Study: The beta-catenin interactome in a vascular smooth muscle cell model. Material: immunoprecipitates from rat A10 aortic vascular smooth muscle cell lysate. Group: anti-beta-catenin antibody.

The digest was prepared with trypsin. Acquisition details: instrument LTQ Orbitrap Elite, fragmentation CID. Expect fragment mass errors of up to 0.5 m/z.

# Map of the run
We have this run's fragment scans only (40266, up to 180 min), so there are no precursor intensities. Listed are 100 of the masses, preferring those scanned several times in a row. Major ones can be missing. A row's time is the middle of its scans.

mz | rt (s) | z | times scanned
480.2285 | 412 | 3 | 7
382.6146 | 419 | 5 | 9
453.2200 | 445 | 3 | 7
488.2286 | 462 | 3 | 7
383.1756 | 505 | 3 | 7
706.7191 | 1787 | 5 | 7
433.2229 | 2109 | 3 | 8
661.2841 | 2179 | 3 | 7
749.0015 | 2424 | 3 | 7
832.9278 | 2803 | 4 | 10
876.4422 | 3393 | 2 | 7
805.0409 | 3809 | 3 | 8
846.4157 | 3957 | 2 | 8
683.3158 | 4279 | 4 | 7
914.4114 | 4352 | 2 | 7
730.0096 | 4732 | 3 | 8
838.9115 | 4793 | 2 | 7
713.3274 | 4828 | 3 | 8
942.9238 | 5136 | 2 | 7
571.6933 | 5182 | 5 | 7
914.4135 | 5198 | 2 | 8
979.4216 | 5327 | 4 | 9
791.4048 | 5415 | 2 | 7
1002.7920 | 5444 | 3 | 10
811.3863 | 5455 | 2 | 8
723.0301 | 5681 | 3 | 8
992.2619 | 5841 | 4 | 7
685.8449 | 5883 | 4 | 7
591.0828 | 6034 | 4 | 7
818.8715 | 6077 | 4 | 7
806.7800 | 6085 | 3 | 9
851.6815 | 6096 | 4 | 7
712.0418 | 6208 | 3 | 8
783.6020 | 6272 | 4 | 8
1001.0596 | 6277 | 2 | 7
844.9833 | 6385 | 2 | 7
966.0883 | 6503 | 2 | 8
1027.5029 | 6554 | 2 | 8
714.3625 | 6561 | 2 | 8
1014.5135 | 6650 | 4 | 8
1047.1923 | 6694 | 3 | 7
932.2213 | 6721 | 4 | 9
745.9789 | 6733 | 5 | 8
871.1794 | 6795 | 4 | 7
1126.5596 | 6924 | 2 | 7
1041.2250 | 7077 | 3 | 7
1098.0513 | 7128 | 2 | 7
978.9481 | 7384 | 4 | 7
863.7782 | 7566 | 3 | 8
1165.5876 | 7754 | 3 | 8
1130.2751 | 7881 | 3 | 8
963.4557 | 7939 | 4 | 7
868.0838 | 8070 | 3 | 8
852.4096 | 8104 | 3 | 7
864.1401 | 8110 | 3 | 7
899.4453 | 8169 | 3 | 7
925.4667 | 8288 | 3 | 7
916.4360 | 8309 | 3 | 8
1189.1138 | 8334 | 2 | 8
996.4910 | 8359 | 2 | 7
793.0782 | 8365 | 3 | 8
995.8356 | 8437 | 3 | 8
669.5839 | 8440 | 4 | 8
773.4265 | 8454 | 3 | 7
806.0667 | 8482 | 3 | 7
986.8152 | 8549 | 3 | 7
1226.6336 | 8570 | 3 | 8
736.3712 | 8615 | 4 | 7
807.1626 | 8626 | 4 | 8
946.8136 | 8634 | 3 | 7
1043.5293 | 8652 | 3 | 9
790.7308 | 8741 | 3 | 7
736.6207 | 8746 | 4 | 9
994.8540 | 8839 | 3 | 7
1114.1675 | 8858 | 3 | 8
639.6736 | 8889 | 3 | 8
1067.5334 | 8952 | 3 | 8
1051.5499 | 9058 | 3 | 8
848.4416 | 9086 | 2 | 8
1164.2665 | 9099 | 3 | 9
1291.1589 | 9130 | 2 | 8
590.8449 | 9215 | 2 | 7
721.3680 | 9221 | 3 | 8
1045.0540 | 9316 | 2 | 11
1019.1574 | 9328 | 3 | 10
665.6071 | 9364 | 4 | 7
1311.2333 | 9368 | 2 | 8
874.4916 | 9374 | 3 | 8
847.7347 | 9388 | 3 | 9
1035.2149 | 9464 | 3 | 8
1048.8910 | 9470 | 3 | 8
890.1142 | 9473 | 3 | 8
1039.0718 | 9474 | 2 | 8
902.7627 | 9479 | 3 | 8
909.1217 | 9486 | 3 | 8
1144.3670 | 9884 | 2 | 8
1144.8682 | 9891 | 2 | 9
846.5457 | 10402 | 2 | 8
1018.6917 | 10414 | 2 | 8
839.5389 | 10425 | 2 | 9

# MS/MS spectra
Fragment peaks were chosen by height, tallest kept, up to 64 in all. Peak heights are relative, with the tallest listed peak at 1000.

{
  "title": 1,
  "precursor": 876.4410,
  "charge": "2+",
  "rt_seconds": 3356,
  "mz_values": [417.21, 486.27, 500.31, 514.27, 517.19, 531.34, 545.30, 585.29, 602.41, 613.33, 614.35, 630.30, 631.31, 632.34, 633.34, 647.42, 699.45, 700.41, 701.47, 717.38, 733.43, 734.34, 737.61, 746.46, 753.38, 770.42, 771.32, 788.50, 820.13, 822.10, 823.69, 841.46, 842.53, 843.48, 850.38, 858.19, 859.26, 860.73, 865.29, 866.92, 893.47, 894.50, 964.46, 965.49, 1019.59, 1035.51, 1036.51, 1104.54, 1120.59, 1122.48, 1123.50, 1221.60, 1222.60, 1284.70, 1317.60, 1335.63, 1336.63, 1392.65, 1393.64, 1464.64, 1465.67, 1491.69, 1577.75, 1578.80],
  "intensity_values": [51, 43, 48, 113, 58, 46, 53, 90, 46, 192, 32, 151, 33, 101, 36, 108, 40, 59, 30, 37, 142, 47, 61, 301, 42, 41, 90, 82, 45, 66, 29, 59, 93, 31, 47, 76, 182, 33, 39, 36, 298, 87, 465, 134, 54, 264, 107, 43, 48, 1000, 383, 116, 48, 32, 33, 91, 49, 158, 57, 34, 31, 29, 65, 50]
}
Annotated peaks:
ion	m/z
y4	545.30
y5	632.34
y6	733.43
y7	893.47
y8	964.46
y9	1035.51
y10	1122.48
y11	1221.60
y13	1392.65
y14	1491.69
y14++	746.46
y15++	820.13
b5	531.34
b6	630.30
b7	717.38
b8	788.50
b10	1019.59
b11	1120.59
b14	1464.64
b15	1577.75
y10-H2O	1104.54
b5-NH3	514.27
b6-NH3	613.33
b7-H2O	699.45
b7-NH3	700.41
b8-H2O	770.42
b8-NH3	771.32
b9-H2O	841.46
b9-NH3	842.53
a6	602.41
y12 or b13	1335.63
b6 isotope	631.31
y5 isotope	633.34
b7-NH3 isotope	701.47
y6 isotope	734.34
b9-NH3 isotope	843.48
y7 isotope	894.50
y8 isotope	965.49
y9 isotope	1036.51
y10 isotope	1123.50
y11 isotope	1222.60
y13 isotope	1393.64
b14 isotope	1465.67
b15 isotope	1578.80
Peptide call: IFVGNVSAAC(cam)TSQELR - almost certain, 99%

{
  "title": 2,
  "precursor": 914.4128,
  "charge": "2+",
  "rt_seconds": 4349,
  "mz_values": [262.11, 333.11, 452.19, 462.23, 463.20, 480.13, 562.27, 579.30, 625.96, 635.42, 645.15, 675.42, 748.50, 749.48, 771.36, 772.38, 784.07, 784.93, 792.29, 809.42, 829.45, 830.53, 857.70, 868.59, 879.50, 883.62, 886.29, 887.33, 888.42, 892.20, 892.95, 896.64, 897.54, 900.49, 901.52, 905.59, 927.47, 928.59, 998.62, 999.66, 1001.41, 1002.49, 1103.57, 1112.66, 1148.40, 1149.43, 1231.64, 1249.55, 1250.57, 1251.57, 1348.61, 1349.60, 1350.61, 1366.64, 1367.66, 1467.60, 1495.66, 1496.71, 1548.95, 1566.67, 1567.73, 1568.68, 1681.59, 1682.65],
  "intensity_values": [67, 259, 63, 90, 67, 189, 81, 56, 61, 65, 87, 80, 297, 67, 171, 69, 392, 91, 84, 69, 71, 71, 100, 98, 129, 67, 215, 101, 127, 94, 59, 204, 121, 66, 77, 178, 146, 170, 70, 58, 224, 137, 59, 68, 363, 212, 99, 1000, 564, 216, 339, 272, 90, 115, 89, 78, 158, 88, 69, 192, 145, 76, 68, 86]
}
Annotated peaks:
ion	m/z
y7	901.52
b7	927.47
b13	1681.59
y7-H2O	883.62
parent-H2O++	905.59
b13 isotope	1682.65
Peptide call: (cam)-SDFDEFERQLNENK - less likely, 25%; something unlisted - more likely than not, 75%

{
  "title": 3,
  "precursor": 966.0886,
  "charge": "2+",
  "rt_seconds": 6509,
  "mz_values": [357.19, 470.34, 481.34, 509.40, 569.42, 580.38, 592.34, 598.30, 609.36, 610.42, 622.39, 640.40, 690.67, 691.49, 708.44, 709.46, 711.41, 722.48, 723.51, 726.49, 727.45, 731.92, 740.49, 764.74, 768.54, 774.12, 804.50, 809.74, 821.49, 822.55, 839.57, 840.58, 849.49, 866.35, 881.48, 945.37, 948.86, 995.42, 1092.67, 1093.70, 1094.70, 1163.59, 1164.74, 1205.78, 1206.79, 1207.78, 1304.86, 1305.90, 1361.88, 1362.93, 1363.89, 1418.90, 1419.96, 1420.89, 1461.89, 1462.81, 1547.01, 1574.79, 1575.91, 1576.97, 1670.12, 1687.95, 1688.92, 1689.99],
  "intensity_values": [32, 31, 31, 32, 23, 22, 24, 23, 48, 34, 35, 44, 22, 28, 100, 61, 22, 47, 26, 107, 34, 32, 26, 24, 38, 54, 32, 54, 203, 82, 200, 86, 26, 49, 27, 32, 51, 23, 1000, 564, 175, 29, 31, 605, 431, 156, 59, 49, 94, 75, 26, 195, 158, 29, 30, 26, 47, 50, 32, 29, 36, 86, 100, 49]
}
Annotated peaks:
ion	m/z
y4	470.34
y5	569.42
y6	640.40
y7	768.54
y8	881.48
y10	1092.67
y11	1205.78
y12	1304.86
y13	1361.88
y14	1418.90
y15++	774.12
y16++	809.74
b8	726.49
b9	839.57
b12	1163.59
b15	1461.89
b17	1687.95
y6-H2O	622.39
b7-H2O	609.36
b8-H2O	708.44
b9-H2O	821.49
b17-H2O	1670.12
b8 isotope	727.45
b9-H2O isotope	822.55
b9 isotope	840.58
y10 isotope	1093.70
y11 isotope	1206.79
y12 isotope	1305.90
y14 isotope	1419.96
b15 isotope	1462.81
b17 isotope	1688.92
Peptide call: VTIAQGGVLPNIQAVLLPK - almost certain, 99%

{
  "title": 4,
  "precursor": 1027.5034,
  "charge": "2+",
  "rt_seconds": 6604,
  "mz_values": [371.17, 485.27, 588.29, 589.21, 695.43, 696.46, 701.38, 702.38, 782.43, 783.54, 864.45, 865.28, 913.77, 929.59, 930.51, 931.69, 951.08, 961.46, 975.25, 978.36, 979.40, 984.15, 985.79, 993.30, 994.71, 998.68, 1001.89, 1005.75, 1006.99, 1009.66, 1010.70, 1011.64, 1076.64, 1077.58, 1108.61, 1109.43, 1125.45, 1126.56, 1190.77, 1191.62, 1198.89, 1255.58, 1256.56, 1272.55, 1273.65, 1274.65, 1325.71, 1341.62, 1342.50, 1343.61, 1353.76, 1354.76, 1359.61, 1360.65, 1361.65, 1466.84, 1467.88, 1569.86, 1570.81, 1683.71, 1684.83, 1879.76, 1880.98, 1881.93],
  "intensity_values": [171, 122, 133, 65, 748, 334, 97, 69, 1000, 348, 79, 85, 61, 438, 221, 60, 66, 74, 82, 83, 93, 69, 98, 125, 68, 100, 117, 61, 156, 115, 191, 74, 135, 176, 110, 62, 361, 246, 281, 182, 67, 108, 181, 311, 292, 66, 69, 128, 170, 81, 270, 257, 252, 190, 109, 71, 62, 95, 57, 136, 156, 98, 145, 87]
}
Annotated peaks:
ion	m/z
y3	371.17
y4	485.27
y6	695.43
y7	782.43
y8	929.59
y9	1076.64
y10	1190.77
y11	1353.76
y12	1466.84
b5	588.29
b6	701.38
b7	864.45
b8	978.36
b9	1125.45
b10	1272.55
b11	1359.61
b13	1569.86
b14	1683.71
b16	1879.76
b8-NH3	961.46
b10-NH3	1255.58
b11-H2O	1341.62
b11-NH3	1342.50
b5 isotope	589.21
y6 isotope	696.46
y7 isotope	783.54
y8 isotope	930.51
b9 isotope	1126.56
y10 isotope	1191.62
b10 isotope	1273.65
b11-NH3 isotope	1343.61
y11 isotope	1354.76
b11 isotope	1360.65
y12 isotope	1467.88
b13 isotope	1570.81
b14 isotope	1684.83
Peptide call: (cam)-ATENDIYNFFSPLNPVR - about even, 60%; ATE(cam)NDIYNFFSPLNPVR - less likely, 5%; ATEND(cam)IYNFFSPLNPVR - less likely, 5%; something unlisted - less likely, 30%

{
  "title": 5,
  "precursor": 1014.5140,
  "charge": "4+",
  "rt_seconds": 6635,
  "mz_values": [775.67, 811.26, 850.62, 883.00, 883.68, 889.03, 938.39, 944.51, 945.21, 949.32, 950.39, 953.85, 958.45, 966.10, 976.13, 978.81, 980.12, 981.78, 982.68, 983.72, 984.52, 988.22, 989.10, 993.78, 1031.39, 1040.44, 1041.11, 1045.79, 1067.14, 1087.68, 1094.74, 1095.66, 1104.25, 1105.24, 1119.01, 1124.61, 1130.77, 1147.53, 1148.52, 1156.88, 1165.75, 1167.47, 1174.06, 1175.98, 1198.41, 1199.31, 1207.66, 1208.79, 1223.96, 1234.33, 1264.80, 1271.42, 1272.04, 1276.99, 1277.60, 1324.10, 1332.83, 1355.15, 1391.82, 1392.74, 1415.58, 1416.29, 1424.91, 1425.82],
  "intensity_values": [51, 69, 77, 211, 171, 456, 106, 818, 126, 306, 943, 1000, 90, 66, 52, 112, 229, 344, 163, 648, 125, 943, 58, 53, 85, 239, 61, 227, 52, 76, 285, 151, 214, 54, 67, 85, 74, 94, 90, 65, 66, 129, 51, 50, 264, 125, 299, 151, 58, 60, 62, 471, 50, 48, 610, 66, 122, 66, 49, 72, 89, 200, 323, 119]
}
Annotated peaks:
ion	m/z
y16++	983.72
y18++	1104.25
y19++	1147.53
y20++	1198.41
y23++	1332.83
y23+++	889.03
y25+++	950.39
y26+++	988.22
b10	1094.74
b11	1207.66
b13	1391.82
b20++	1045.79
b19-H2O++	980.12
y25++ or y11	1424.91
b10 isotope	1095.66
b11 isotope	1208.79
Peptide call: IIPTLEEGLQLPSPTATSQLPLESDAVEC(cam)LNYQHYK - highly likely, 90%

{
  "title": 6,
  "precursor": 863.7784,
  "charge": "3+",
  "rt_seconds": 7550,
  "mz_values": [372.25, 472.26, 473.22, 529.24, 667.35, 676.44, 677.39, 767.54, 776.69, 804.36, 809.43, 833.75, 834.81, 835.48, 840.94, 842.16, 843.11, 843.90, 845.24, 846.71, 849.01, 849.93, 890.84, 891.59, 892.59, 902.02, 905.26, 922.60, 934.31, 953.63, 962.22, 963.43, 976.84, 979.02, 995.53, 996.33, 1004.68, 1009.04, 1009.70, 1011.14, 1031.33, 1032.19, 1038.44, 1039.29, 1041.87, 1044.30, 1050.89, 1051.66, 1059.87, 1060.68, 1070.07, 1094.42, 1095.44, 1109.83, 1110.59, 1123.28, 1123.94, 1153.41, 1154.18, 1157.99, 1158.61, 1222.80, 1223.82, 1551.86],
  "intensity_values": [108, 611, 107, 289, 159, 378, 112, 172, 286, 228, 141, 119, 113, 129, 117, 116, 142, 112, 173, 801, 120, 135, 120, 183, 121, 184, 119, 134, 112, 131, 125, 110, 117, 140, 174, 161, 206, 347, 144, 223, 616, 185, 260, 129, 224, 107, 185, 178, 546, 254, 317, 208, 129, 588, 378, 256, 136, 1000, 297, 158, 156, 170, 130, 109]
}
Annotated peaks:
ion	m/z
y4	472.26
y5	529.24
y6	676.44
y7	804.36
y8	891.59
y9	1038.44
y17++	962.22
y20++	1109.83
y21++	1153.41
b3	372.25
b6	667.35
b14	1551.86
b14++	776.69
b15++	849.93
b18++	1031.33
b19++	1059.87
b21++	1157.99
b14-H2O++	767.54
b15-H2O++	840.94
y4 isotope	473.22
y6 isotope	677.39
y8 isotope	892.59
y9 isotope	1039.29
Peptide call: (cam)-NLSPVVSNELLEQAFSQFGPVEK - more likely than not, 65%; something unlisted - less likely, 35%

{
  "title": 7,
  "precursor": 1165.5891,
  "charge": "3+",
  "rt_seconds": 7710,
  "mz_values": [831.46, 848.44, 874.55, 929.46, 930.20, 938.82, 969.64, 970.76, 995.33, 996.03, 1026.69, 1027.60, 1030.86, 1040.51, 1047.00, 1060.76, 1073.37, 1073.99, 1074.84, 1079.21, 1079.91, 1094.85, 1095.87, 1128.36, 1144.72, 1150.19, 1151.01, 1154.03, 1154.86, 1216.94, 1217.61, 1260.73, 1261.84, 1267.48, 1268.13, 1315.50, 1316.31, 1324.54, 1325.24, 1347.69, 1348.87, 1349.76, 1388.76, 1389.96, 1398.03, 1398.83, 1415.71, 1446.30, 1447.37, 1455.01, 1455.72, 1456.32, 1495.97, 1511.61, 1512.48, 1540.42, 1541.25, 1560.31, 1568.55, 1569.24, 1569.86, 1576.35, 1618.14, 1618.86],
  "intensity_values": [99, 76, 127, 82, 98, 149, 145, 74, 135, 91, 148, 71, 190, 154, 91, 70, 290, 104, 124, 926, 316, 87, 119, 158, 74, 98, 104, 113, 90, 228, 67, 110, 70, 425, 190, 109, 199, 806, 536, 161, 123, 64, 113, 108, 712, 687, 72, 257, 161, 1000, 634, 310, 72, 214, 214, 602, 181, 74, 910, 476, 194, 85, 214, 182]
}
Annotated peaks:
ion	m/z
y9	969.64
y10	1026.69
y12	1260.73
y13	1347.69
y17++	938.82
y18++	995.33
y19++	1030.86
y20++	1094.85
y22++	1216.94
y23++	1267.48
y24++	1324.54
y25++	1398.03
y26++	1455.01
y27++	1511.61
y29++	1568.55
y30++	1618.14
y30+++	1079.21
b8	848.44
b19++	1074.84
b8-NH3	831.46
y9 isotope	970.76
y10 isotope	1027.60
y12 isotope	1261.84
y13 isotope	1348.87
Peptide call: LFVGGLNFNTDEQALEDHFSSFGPISEVVVVK - almost certain, 99%

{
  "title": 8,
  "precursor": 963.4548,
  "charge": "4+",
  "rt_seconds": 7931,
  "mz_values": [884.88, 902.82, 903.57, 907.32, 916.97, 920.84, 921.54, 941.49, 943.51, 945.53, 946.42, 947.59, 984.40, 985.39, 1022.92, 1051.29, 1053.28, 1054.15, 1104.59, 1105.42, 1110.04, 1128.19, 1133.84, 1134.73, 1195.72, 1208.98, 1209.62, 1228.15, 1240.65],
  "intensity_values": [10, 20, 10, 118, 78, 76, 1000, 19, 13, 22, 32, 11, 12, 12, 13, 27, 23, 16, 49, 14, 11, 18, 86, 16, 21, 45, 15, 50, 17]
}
Annotated peaks:
ion	m/z
y18++	1053.28
Peptide call: GLPWSC(cam)SIEDVQNFLSDC(cam)TIHDGVAGVH(cam)FIYTR - less likely, 10%; GLPWSC(cam)SIEDVQNFLSDC(cam)TIH(cam)DGVAGVHFIYTR - less likely, 10%; (cam)-GLPWSC(cam)SIEDVQNFLSDC(cam)TIHDGVAGVHFIYTR - less likely, 10%; something unlisted - more likely than not, 70%

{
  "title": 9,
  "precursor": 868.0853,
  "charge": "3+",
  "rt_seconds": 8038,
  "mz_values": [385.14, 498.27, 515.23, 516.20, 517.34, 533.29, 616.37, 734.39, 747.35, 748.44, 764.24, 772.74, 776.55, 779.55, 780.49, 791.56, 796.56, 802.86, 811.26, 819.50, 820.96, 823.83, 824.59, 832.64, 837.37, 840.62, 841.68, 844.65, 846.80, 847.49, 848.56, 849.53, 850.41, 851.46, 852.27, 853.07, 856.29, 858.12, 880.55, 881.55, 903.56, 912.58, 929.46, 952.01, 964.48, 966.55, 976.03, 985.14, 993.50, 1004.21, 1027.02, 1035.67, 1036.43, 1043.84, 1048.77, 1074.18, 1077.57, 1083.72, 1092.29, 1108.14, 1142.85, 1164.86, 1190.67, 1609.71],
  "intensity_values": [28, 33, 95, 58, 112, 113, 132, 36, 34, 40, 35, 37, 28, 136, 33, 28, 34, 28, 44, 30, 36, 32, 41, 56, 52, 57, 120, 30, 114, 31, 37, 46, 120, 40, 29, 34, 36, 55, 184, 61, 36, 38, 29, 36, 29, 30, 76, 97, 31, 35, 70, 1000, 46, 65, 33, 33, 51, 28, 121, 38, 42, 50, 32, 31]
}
Annotated peaks:
ion	m/z
y4	517.34
y5	616.37
y6	779.55
y7	880.55
y8	993.50
y13++	837.37
y17++	1035.67
y18++	1092.29
b5	533.29
b9	929.46
b14	1609.71
b19++	1108.14
b5-H2O	515.23
b17-H2O++	985.14
y6 isotope	780.49
y7 isotope	881.55
Peptide call: GNFTLPEVAEC(cam)FDEITYVELQK - almost certain, 99%

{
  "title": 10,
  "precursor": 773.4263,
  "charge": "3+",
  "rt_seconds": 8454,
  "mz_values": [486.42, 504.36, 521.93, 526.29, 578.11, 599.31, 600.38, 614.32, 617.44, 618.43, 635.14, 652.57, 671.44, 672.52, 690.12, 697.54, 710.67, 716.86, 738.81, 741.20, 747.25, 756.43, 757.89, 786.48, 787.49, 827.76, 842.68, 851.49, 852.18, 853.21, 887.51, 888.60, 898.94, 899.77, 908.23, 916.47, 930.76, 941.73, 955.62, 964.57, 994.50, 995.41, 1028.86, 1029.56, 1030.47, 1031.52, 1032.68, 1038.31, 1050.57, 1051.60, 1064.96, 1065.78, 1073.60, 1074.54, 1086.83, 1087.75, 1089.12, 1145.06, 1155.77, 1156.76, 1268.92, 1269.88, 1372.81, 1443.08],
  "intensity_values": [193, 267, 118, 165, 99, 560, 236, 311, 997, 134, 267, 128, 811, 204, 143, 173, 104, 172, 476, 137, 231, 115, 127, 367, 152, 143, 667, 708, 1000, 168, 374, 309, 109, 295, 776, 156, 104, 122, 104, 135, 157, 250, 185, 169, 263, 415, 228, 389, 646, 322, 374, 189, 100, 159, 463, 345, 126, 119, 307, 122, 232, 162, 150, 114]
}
Annotated peaks:
ion	m/z
y6	614.32
y7	671.44
y8	786.48
y9	887.51
y10	1050.57
y13++	690.12
y16++	851.49
y17++	908.23
y18++	964.57
y19++	1038.31
y20++	1073.60
b5	504.36
b6	617.44
b11	1155.77
b12	1268.92
b12++	635.14
b19++	994.50
b21++	1086.83
y18-H2O++	955.62
b5-H2O	486.42
b6 isotope	618.43
y7 isotope	672.52
y8 isotope	787.49
y10 isotope	1051.60
b11 isotope	1156.76
b12 isotope	1269.88
Peptide call: TAAFLLPILSQIYTDGPGEALK - almost certain, 99%

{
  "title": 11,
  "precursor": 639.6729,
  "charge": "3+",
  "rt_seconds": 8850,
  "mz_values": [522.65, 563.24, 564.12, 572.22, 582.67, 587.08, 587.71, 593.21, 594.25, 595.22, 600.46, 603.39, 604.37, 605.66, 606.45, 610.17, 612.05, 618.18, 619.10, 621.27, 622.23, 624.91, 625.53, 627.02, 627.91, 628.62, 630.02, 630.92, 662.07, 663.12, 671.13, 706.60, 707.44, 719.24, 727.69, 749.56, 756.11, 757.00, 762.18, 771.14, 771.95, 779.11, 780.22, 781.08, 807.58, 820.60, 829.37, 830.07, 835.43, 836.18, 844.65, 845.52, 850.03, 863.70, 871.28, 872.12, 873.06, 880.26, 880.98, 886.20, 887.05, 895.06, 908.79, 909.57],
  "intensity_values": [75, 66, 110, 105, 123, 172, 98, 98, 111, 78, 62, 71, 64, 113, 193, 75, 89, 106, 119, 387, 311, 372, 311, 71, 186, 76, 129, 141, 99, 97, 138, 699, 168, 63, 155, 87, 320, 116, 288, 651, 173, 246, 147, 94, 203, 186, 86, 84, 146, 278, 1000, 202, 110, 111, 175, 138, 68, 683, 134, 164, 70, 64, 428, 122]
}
Annotated peaks:
ion	m/z
y11++	671.13
y12++	727.69
y13++	771.14
y14++	844.65
y15++	880.26
y16++	908.79
b14++	779.11
b15++	829.37
Peptide call: TGAFSIPVIQIVYETLK and a calcium ion in place of two protons (+37.947 Da), position not fixed by the fragments - highly likely, 90%

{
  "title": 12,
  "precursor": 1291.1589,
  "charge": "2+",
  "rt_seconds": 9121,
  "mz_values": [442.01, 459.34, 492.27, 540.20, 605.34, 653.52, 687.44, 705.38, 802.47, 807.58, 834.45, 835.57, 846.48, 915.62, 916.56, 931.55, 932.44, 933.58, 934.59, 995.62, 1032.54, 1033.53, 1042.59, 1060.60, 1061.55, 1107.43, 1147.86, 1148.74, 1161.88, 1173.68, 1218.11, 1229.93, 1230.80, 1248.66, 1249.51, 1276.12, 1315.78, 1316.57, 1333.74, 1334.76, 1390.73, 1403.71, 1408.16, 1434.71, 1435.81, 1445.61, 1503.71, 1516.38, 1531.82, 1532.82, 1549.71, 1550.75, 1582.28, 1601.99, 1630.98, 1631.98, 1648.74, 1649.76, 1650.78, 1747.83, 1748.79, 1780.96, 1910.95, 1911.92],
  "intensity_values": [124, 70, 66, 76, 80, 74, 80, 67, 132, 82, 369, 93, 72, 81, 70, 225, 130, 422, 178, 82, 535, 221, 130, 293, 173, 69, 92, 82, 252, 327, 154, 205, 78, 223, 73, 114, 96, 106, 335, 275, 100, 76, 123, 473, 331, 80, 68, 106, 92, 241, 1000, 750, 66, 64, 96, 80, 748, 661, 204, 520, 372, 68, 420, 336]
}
Annotated peaks:
ion	m/z
y4	459.34
y6	687.44
y7	802.47
y8	931.55
y9	1060.60
y10	1173.68
y11	1333.74
y12	1434.71
y13	1549.71
y14	1648.74
y15	1747.83
y16	1910.95
b7	834.45
b8	933.58
b9	1032.54
b11	1248.66
y9-H2O	1042.59
y11-NH3	1316.57
b5-H2O	540.20
b6-H2O	653.52
b8-H2O	915.62
b12-H2O	1390.73
b13-H2O	1503.71
b7 isotope	835.57
y8 isotope	932.44
b8 isotope	934.59
b9 isotope	1033.53
y9 isotope	1061.55
b11 isotope	1249.51
y11 isotope	1334.76
y12 isotope	1435.81
y13 isotope	1550.75
y14 isotope	1649.76
y15 isotope	1748.79
y16 isotope	1911.92
Peptide call: SPLIFLYVVDTC(cam)LEEDDLQALK - almost certain, 99%

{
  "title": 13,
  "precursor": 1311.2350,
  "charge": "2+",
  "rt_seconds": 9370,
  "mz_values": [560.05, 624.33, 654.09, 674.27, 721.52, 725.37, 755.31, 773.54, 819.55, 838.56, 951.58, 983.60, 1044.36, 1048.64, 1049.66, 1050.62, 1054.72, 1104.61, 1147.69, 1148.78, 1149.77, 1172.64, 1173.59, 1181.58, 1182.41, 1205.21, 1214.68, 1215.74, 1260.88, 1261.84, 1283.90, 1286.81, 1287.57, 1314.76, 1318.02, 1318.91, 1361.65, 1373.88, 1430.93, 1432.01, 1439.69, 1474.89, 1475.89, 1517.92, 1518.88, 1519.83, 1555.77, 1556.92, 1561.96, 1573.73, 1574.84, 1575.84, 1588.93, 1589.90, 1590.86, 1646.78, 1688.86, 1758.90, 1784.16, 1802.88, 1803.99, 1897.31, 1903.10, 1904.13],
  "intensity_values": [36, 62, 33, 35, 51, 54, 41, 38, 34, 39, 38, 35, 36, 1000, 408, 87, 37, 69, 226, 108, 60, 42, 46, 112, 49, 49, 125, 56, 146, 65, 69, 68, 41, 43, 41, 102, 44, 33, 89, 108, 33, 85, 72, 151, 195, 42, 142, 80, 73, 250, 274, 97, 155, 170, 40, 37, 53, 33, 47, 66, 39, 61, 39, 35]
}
Annotated peaks:
ion	m/z
y6	624.33
y7	725.37
y8	838.56
y9	951.58
y10	1048.64
y11	1147.69
y12	1260.88
y14	1430.93
y15	1517.92
y16	1588.93
y23++	1181.58
b7	819.55
b10	1104.61
b13	1361.65
b14	1474.89
b17	1784.16
b11-H2O	1173.59
b12-H2O	1286.81
b15-H2O	1555.77
y10 isotope	1049.66
y11 isotope	1148.78
y12 isotope	1261.84
b14 isotope	1475.89
b15-H2O isotope	1556.92
y16 isotope	1589.90
Peptide call: LFPSQFVDVASLGLVPLLTGGSLYK - almost certain, 99%

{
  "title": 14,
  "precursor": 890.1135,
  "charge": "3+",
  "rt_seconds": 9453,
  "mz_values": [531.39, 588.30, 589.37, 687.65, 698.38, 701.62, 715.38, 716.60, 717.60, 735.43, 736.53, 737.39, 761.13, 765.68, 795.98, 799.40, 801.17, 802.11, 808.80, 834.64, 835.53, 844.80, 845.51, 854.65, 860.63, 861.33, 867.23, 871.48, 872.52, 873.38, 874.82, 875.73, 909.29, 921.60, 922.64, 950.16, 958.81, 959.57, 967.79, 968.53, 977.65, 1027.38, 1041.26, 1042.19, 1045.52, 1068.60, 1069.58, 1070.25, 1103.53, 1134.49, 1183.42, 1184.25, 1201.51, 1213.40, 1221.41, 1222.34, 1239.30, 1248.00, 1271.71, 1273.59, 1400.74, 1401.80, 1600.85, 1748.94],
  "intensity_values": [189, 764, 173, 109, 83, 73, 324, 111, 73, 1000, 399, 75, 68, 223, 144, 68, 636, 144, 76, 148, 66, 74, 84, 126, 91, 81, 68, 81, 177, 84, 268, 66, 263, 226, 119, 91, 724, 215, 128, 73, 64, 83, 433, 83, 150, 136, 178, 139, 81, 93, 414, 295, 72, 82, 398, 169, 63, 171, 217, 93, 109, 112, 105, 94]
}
Annotated peaks:
ion	m/z
y4	531.39
y5	588.30
y6	735.43
y7	834.64
y8	921.60
y9	1068.60
y17++	977.65
y18++	1027.38
y21++	1221.41
b6	715.38
b9	1045.52
b11	1271.71
b12	1400.74
b13++	765.68
b14	1600.85
b14++	801.17
b15++	874.82
b17++	967.79
b18++	1041.26
b19++	1069.58
b21++	1183.42
b22++	1248.00
y17-H2O++	968.53
b6-NH3	698.38
b17-H2O++	958.81
y5 isotope	589.37
y6 isotope	736.53
y7 isotope	835.53
y8 isotope	922.64
b12 isotope	1401.80
Peptide call: NLPQYVSNELLEEAFSVFGQVER - almost certain, 99%

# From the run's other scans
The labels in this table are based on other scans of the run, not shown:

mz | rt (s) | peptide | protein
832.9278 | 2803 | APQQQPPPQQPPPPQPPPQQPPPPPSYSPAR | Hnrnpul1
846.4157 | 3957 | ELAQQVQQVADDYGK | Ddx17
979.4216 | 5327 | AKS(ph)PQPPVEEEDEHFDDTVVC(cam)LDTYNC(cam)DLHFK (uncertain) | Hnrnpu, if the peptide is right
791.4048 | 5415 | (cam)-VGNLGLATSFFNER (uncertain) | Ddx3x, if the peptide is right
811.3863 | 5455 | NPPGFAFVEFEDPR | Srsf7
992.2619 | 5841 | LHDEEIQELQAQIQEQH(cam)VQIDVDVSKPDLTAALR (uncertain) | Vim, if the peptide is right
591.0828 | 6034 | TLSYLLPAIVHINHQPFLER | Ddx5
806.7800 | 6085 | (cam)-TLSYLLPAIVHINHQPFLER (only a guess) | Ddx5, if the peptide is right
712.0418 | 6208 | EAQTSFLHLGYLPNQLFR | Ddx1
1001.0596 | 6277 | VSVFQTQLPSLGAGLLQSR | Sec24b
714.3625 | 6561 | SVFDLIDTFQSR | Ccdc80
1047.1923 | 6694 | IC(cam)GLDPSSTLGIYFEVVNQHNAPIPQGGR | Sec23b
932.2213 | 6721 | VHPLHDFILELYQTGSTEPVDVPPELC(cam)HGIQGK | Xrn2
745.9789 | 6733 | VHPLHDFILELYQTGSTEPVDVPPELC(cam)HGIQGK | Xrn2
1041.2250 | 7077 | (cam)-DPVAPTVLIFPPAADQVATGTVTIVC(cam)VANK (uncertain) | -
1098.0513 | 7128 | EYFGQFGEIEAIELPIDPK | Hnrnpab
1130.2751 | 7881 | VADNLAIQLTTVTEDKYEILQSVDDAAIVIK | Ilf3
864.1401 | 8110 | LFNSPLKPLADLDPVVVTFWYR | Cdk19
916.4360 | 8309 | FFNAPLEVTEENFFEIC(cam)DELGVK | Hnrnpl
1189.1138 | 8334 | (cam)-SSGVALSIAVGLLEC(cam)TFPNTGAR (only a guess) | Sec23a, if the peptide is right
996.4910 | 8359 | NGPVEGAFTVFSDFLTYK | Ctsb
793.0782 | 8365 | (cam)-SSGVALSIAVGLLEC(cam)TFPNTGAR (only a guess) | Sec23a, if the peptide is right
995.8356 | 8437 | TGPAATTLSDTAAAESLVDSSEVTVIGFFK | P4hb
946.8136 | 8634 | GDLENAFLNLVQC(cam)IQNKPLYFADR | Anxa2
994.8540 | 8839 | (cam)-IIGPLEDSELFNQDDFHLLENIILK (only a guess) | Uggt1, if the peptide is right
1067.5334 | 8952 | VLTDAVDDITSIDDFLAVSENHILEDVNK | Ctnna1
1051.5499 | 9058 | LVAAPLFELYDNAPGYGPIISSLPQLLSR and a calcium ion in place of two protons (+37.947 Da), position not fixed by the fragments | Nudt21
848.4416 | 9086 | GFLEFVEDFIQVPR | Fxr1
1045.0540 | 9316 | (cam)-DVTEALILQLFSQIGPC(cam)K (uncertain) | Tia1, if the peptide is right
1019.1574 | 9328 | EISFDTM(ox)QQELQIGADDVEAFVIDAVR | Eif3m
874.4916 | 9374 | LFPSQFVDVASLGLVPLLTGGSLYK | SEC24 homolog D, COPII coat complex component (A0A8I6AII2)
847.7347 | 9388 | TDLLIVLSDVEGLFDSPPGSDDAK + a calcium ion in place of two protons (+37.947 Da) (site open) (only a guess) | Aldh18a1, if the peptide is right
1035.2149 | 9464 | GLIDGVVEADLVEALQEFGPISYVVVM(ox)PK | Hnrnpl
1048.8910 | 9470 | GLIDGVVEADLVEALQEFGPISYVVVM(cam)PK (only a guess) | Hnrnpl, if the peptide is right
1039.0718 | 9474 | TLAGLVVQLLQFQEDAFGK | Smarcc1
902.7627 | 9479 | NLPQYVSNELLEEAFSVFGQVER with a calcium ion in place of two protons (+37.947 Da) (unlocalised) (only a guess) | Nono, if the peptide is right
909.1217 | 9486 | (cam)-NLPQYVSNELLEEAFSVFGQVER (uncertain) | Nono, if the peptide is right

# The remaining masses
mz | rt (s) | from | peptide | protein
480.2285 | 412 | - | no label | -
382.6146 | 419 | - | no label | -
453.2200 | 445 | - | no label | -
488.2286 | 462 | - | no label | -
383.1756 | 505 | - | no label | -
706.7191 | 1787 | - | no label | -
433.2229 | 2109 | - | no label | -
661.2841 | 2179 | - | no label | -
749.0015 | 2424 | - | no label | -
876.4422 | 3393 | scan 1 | IFVGNVSAAC(cam)TSQELR | Rbm14
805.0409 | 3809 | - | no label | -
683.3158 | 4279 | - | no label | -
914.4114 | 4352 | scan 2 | (cam)-SDFDEFERQLNENK (only a guess) | U2af2, if the peptide is right
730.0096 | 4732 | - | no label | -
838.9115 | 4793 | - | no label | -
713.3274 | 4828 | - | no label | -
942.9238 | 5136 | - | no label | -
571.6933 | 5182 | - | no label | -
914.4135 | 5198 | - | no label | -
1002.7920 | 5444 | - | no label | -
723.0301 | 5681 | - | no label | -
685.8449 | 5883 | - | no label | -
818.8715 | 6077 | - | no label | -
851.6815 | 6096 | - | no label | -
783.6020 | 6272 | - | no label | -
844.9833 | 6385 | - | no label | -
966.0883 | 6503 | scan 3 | VTIAQGGVLPNIQAVLLPK | Histone H2A type 1-C (P0C169) (or a close relative)
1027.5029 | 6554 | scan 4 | (cam)-ATENDIYNFFSPLNPVR (uncertain) | Hnrnph1 (or a close relative), if the peptide is right
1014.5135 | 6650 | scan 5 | IIPTLEEGLQLPSPTATSQLPLESDAVEC(cam)LNYQHYK | Hnrnpk
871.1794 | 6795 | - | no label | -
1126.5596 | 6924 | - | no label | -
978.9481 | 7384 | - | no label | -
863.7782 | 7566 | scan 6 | (cam)-NLSPVVSNELLEQAFSQFGPVEK (uncertain) | Pspc1, if the peptide is right
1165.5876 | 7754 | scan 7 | LFVGGLNFNTDEQALEDHFSSFGPISEVVVVK | Rbm3
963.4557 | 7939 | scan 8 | GLPWSC(cam)SIEDVQNFLSDC(cam)TIHDGVAGVH(cam)FIYTR (only a guess) | Hnrnpf, if the peptide is right
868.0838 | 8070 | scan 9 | GNFTLPEVAEC(cam)FDEITYVELQK | Hnrnpu
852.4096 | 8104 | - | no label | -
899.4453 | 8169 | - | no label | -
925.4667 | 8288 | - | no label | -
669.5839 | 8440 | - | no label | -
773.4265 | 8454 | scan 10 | TAAFLLPILSQIYTDGPGEALK | a variant or close relative of Ddx3x
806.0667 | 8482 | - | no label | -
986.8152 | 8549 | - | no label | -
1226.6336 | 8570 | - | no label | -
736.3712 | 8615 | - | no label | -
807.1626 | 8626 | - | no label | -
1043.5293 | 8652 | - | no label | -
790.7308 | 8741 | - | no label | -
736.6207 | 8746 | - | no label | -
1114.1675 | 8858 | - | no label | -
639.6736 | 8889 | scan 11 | TGAFSIPVIQIVYETLK plus a calcium ion in place of two protons (+37.947 Da), site not determined | Ddx1
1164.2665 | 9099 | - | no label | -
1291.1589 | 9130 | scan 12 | SPLIFLYVVDTC(cam)LEEDDLQALK | Sec23b
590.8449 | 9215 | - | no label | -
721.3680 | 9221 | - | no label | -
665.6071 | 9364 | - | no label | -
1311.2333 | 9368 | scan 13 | LFPSQFVDVASLGLVPLLTGGSLYK | SEC24 homolog D, COPII coat complex component (A0A8I6AII2)
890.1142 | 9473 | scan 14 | NLPQYVSNELLEEAFSVFGQVER | Nono
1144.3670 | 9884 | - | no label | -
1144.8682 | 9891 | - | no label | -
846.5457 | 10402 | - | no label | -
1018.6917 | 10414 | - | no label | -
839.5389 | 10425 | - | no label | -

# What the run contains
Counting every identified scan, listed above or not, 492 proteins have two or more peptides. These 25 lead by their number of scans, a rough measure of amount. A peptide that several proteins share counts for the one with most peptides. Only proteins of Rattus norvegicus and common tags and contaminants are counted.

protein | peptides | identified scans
RNA helicase (Ddx3x, D4ADE8) | 45 | 600
Heterogeneous nuclear ribonucleoproteins A2/B1 (Hnrnpa2b1, A7VJC2) | 24 | 422
ATP-dependent RNA helicase DDX1 (Ddx1, Q641Y8) | 39 | 382
Heterogeneous nuclear ribonucleoprotein A1 (Hnrnpa1, P04256) | 31 | 364
Heterogeneous nuclear ribonucleoprotein A3 (Hnrnpa3, Q6URK4) | 19 | 259
Fibronectin (Fn1, P04937) | 65 | 256
Heterogeneous nuclear ribonucleoprotein H (Hnrnph1, Q8VHV7) | 19 | 233
Protein transport protein SEC23 (Sec23a, F7F6X6) | 31 | 228
Probable ATP-dependent RNA helicase DDX5 (Ddx5, A0A8I6G4Y3) | 30 | 220
Clathrin heavy chain 1 (Cltc, P11442) | 56 | 219
Heterogeneous nuclear ribonucleoprotein K (Hnrnpk, P61980) | 15 | 213
Vimentin (Vim, P31000) | 27 | 194
Polyadenylate-binding protein 1 (Pabpc1, Q9EPH8) | 37 | 176
Transitional endoplasmic reticulum ATPase (Vcp, P46462) | 29 | 170
UDP-glucose:glycoprotein glucosyltransferase 1 (Uggt1, Q9JLA3) | 40 | 162
ATP-dependent RNA helicase A (Dhx9, A0A8I6ABZ7) | 30 | 156
Non-POU domain-containing octamer-binding protein (Nono, Q5FVM4) | 20 | 152
Plectin (Plec, P30427) | 73 | 151
Heterogeneous nuclear ribonucleoprotein L (Hnrnpl, F1LQ48) | 22 | 150
RNA transcription, translation and transport factor protein (Rtraf, Q6QI16) | 11 | 133
Actin, cytoplasmic 2 (Actg1, P63259) | 16 | 127
5'-3' exoribonuclease (Xrn2, A6K799) | 32 | 123
Protein transport protein SEC23 (Sec23b, A0A8I5ZKS5) | 22 | 121
Filamin-C (Flnc, D3ZHA0) | 44 | 119
RNA helicase (Ddx17, A6HSS3) | 19 | 105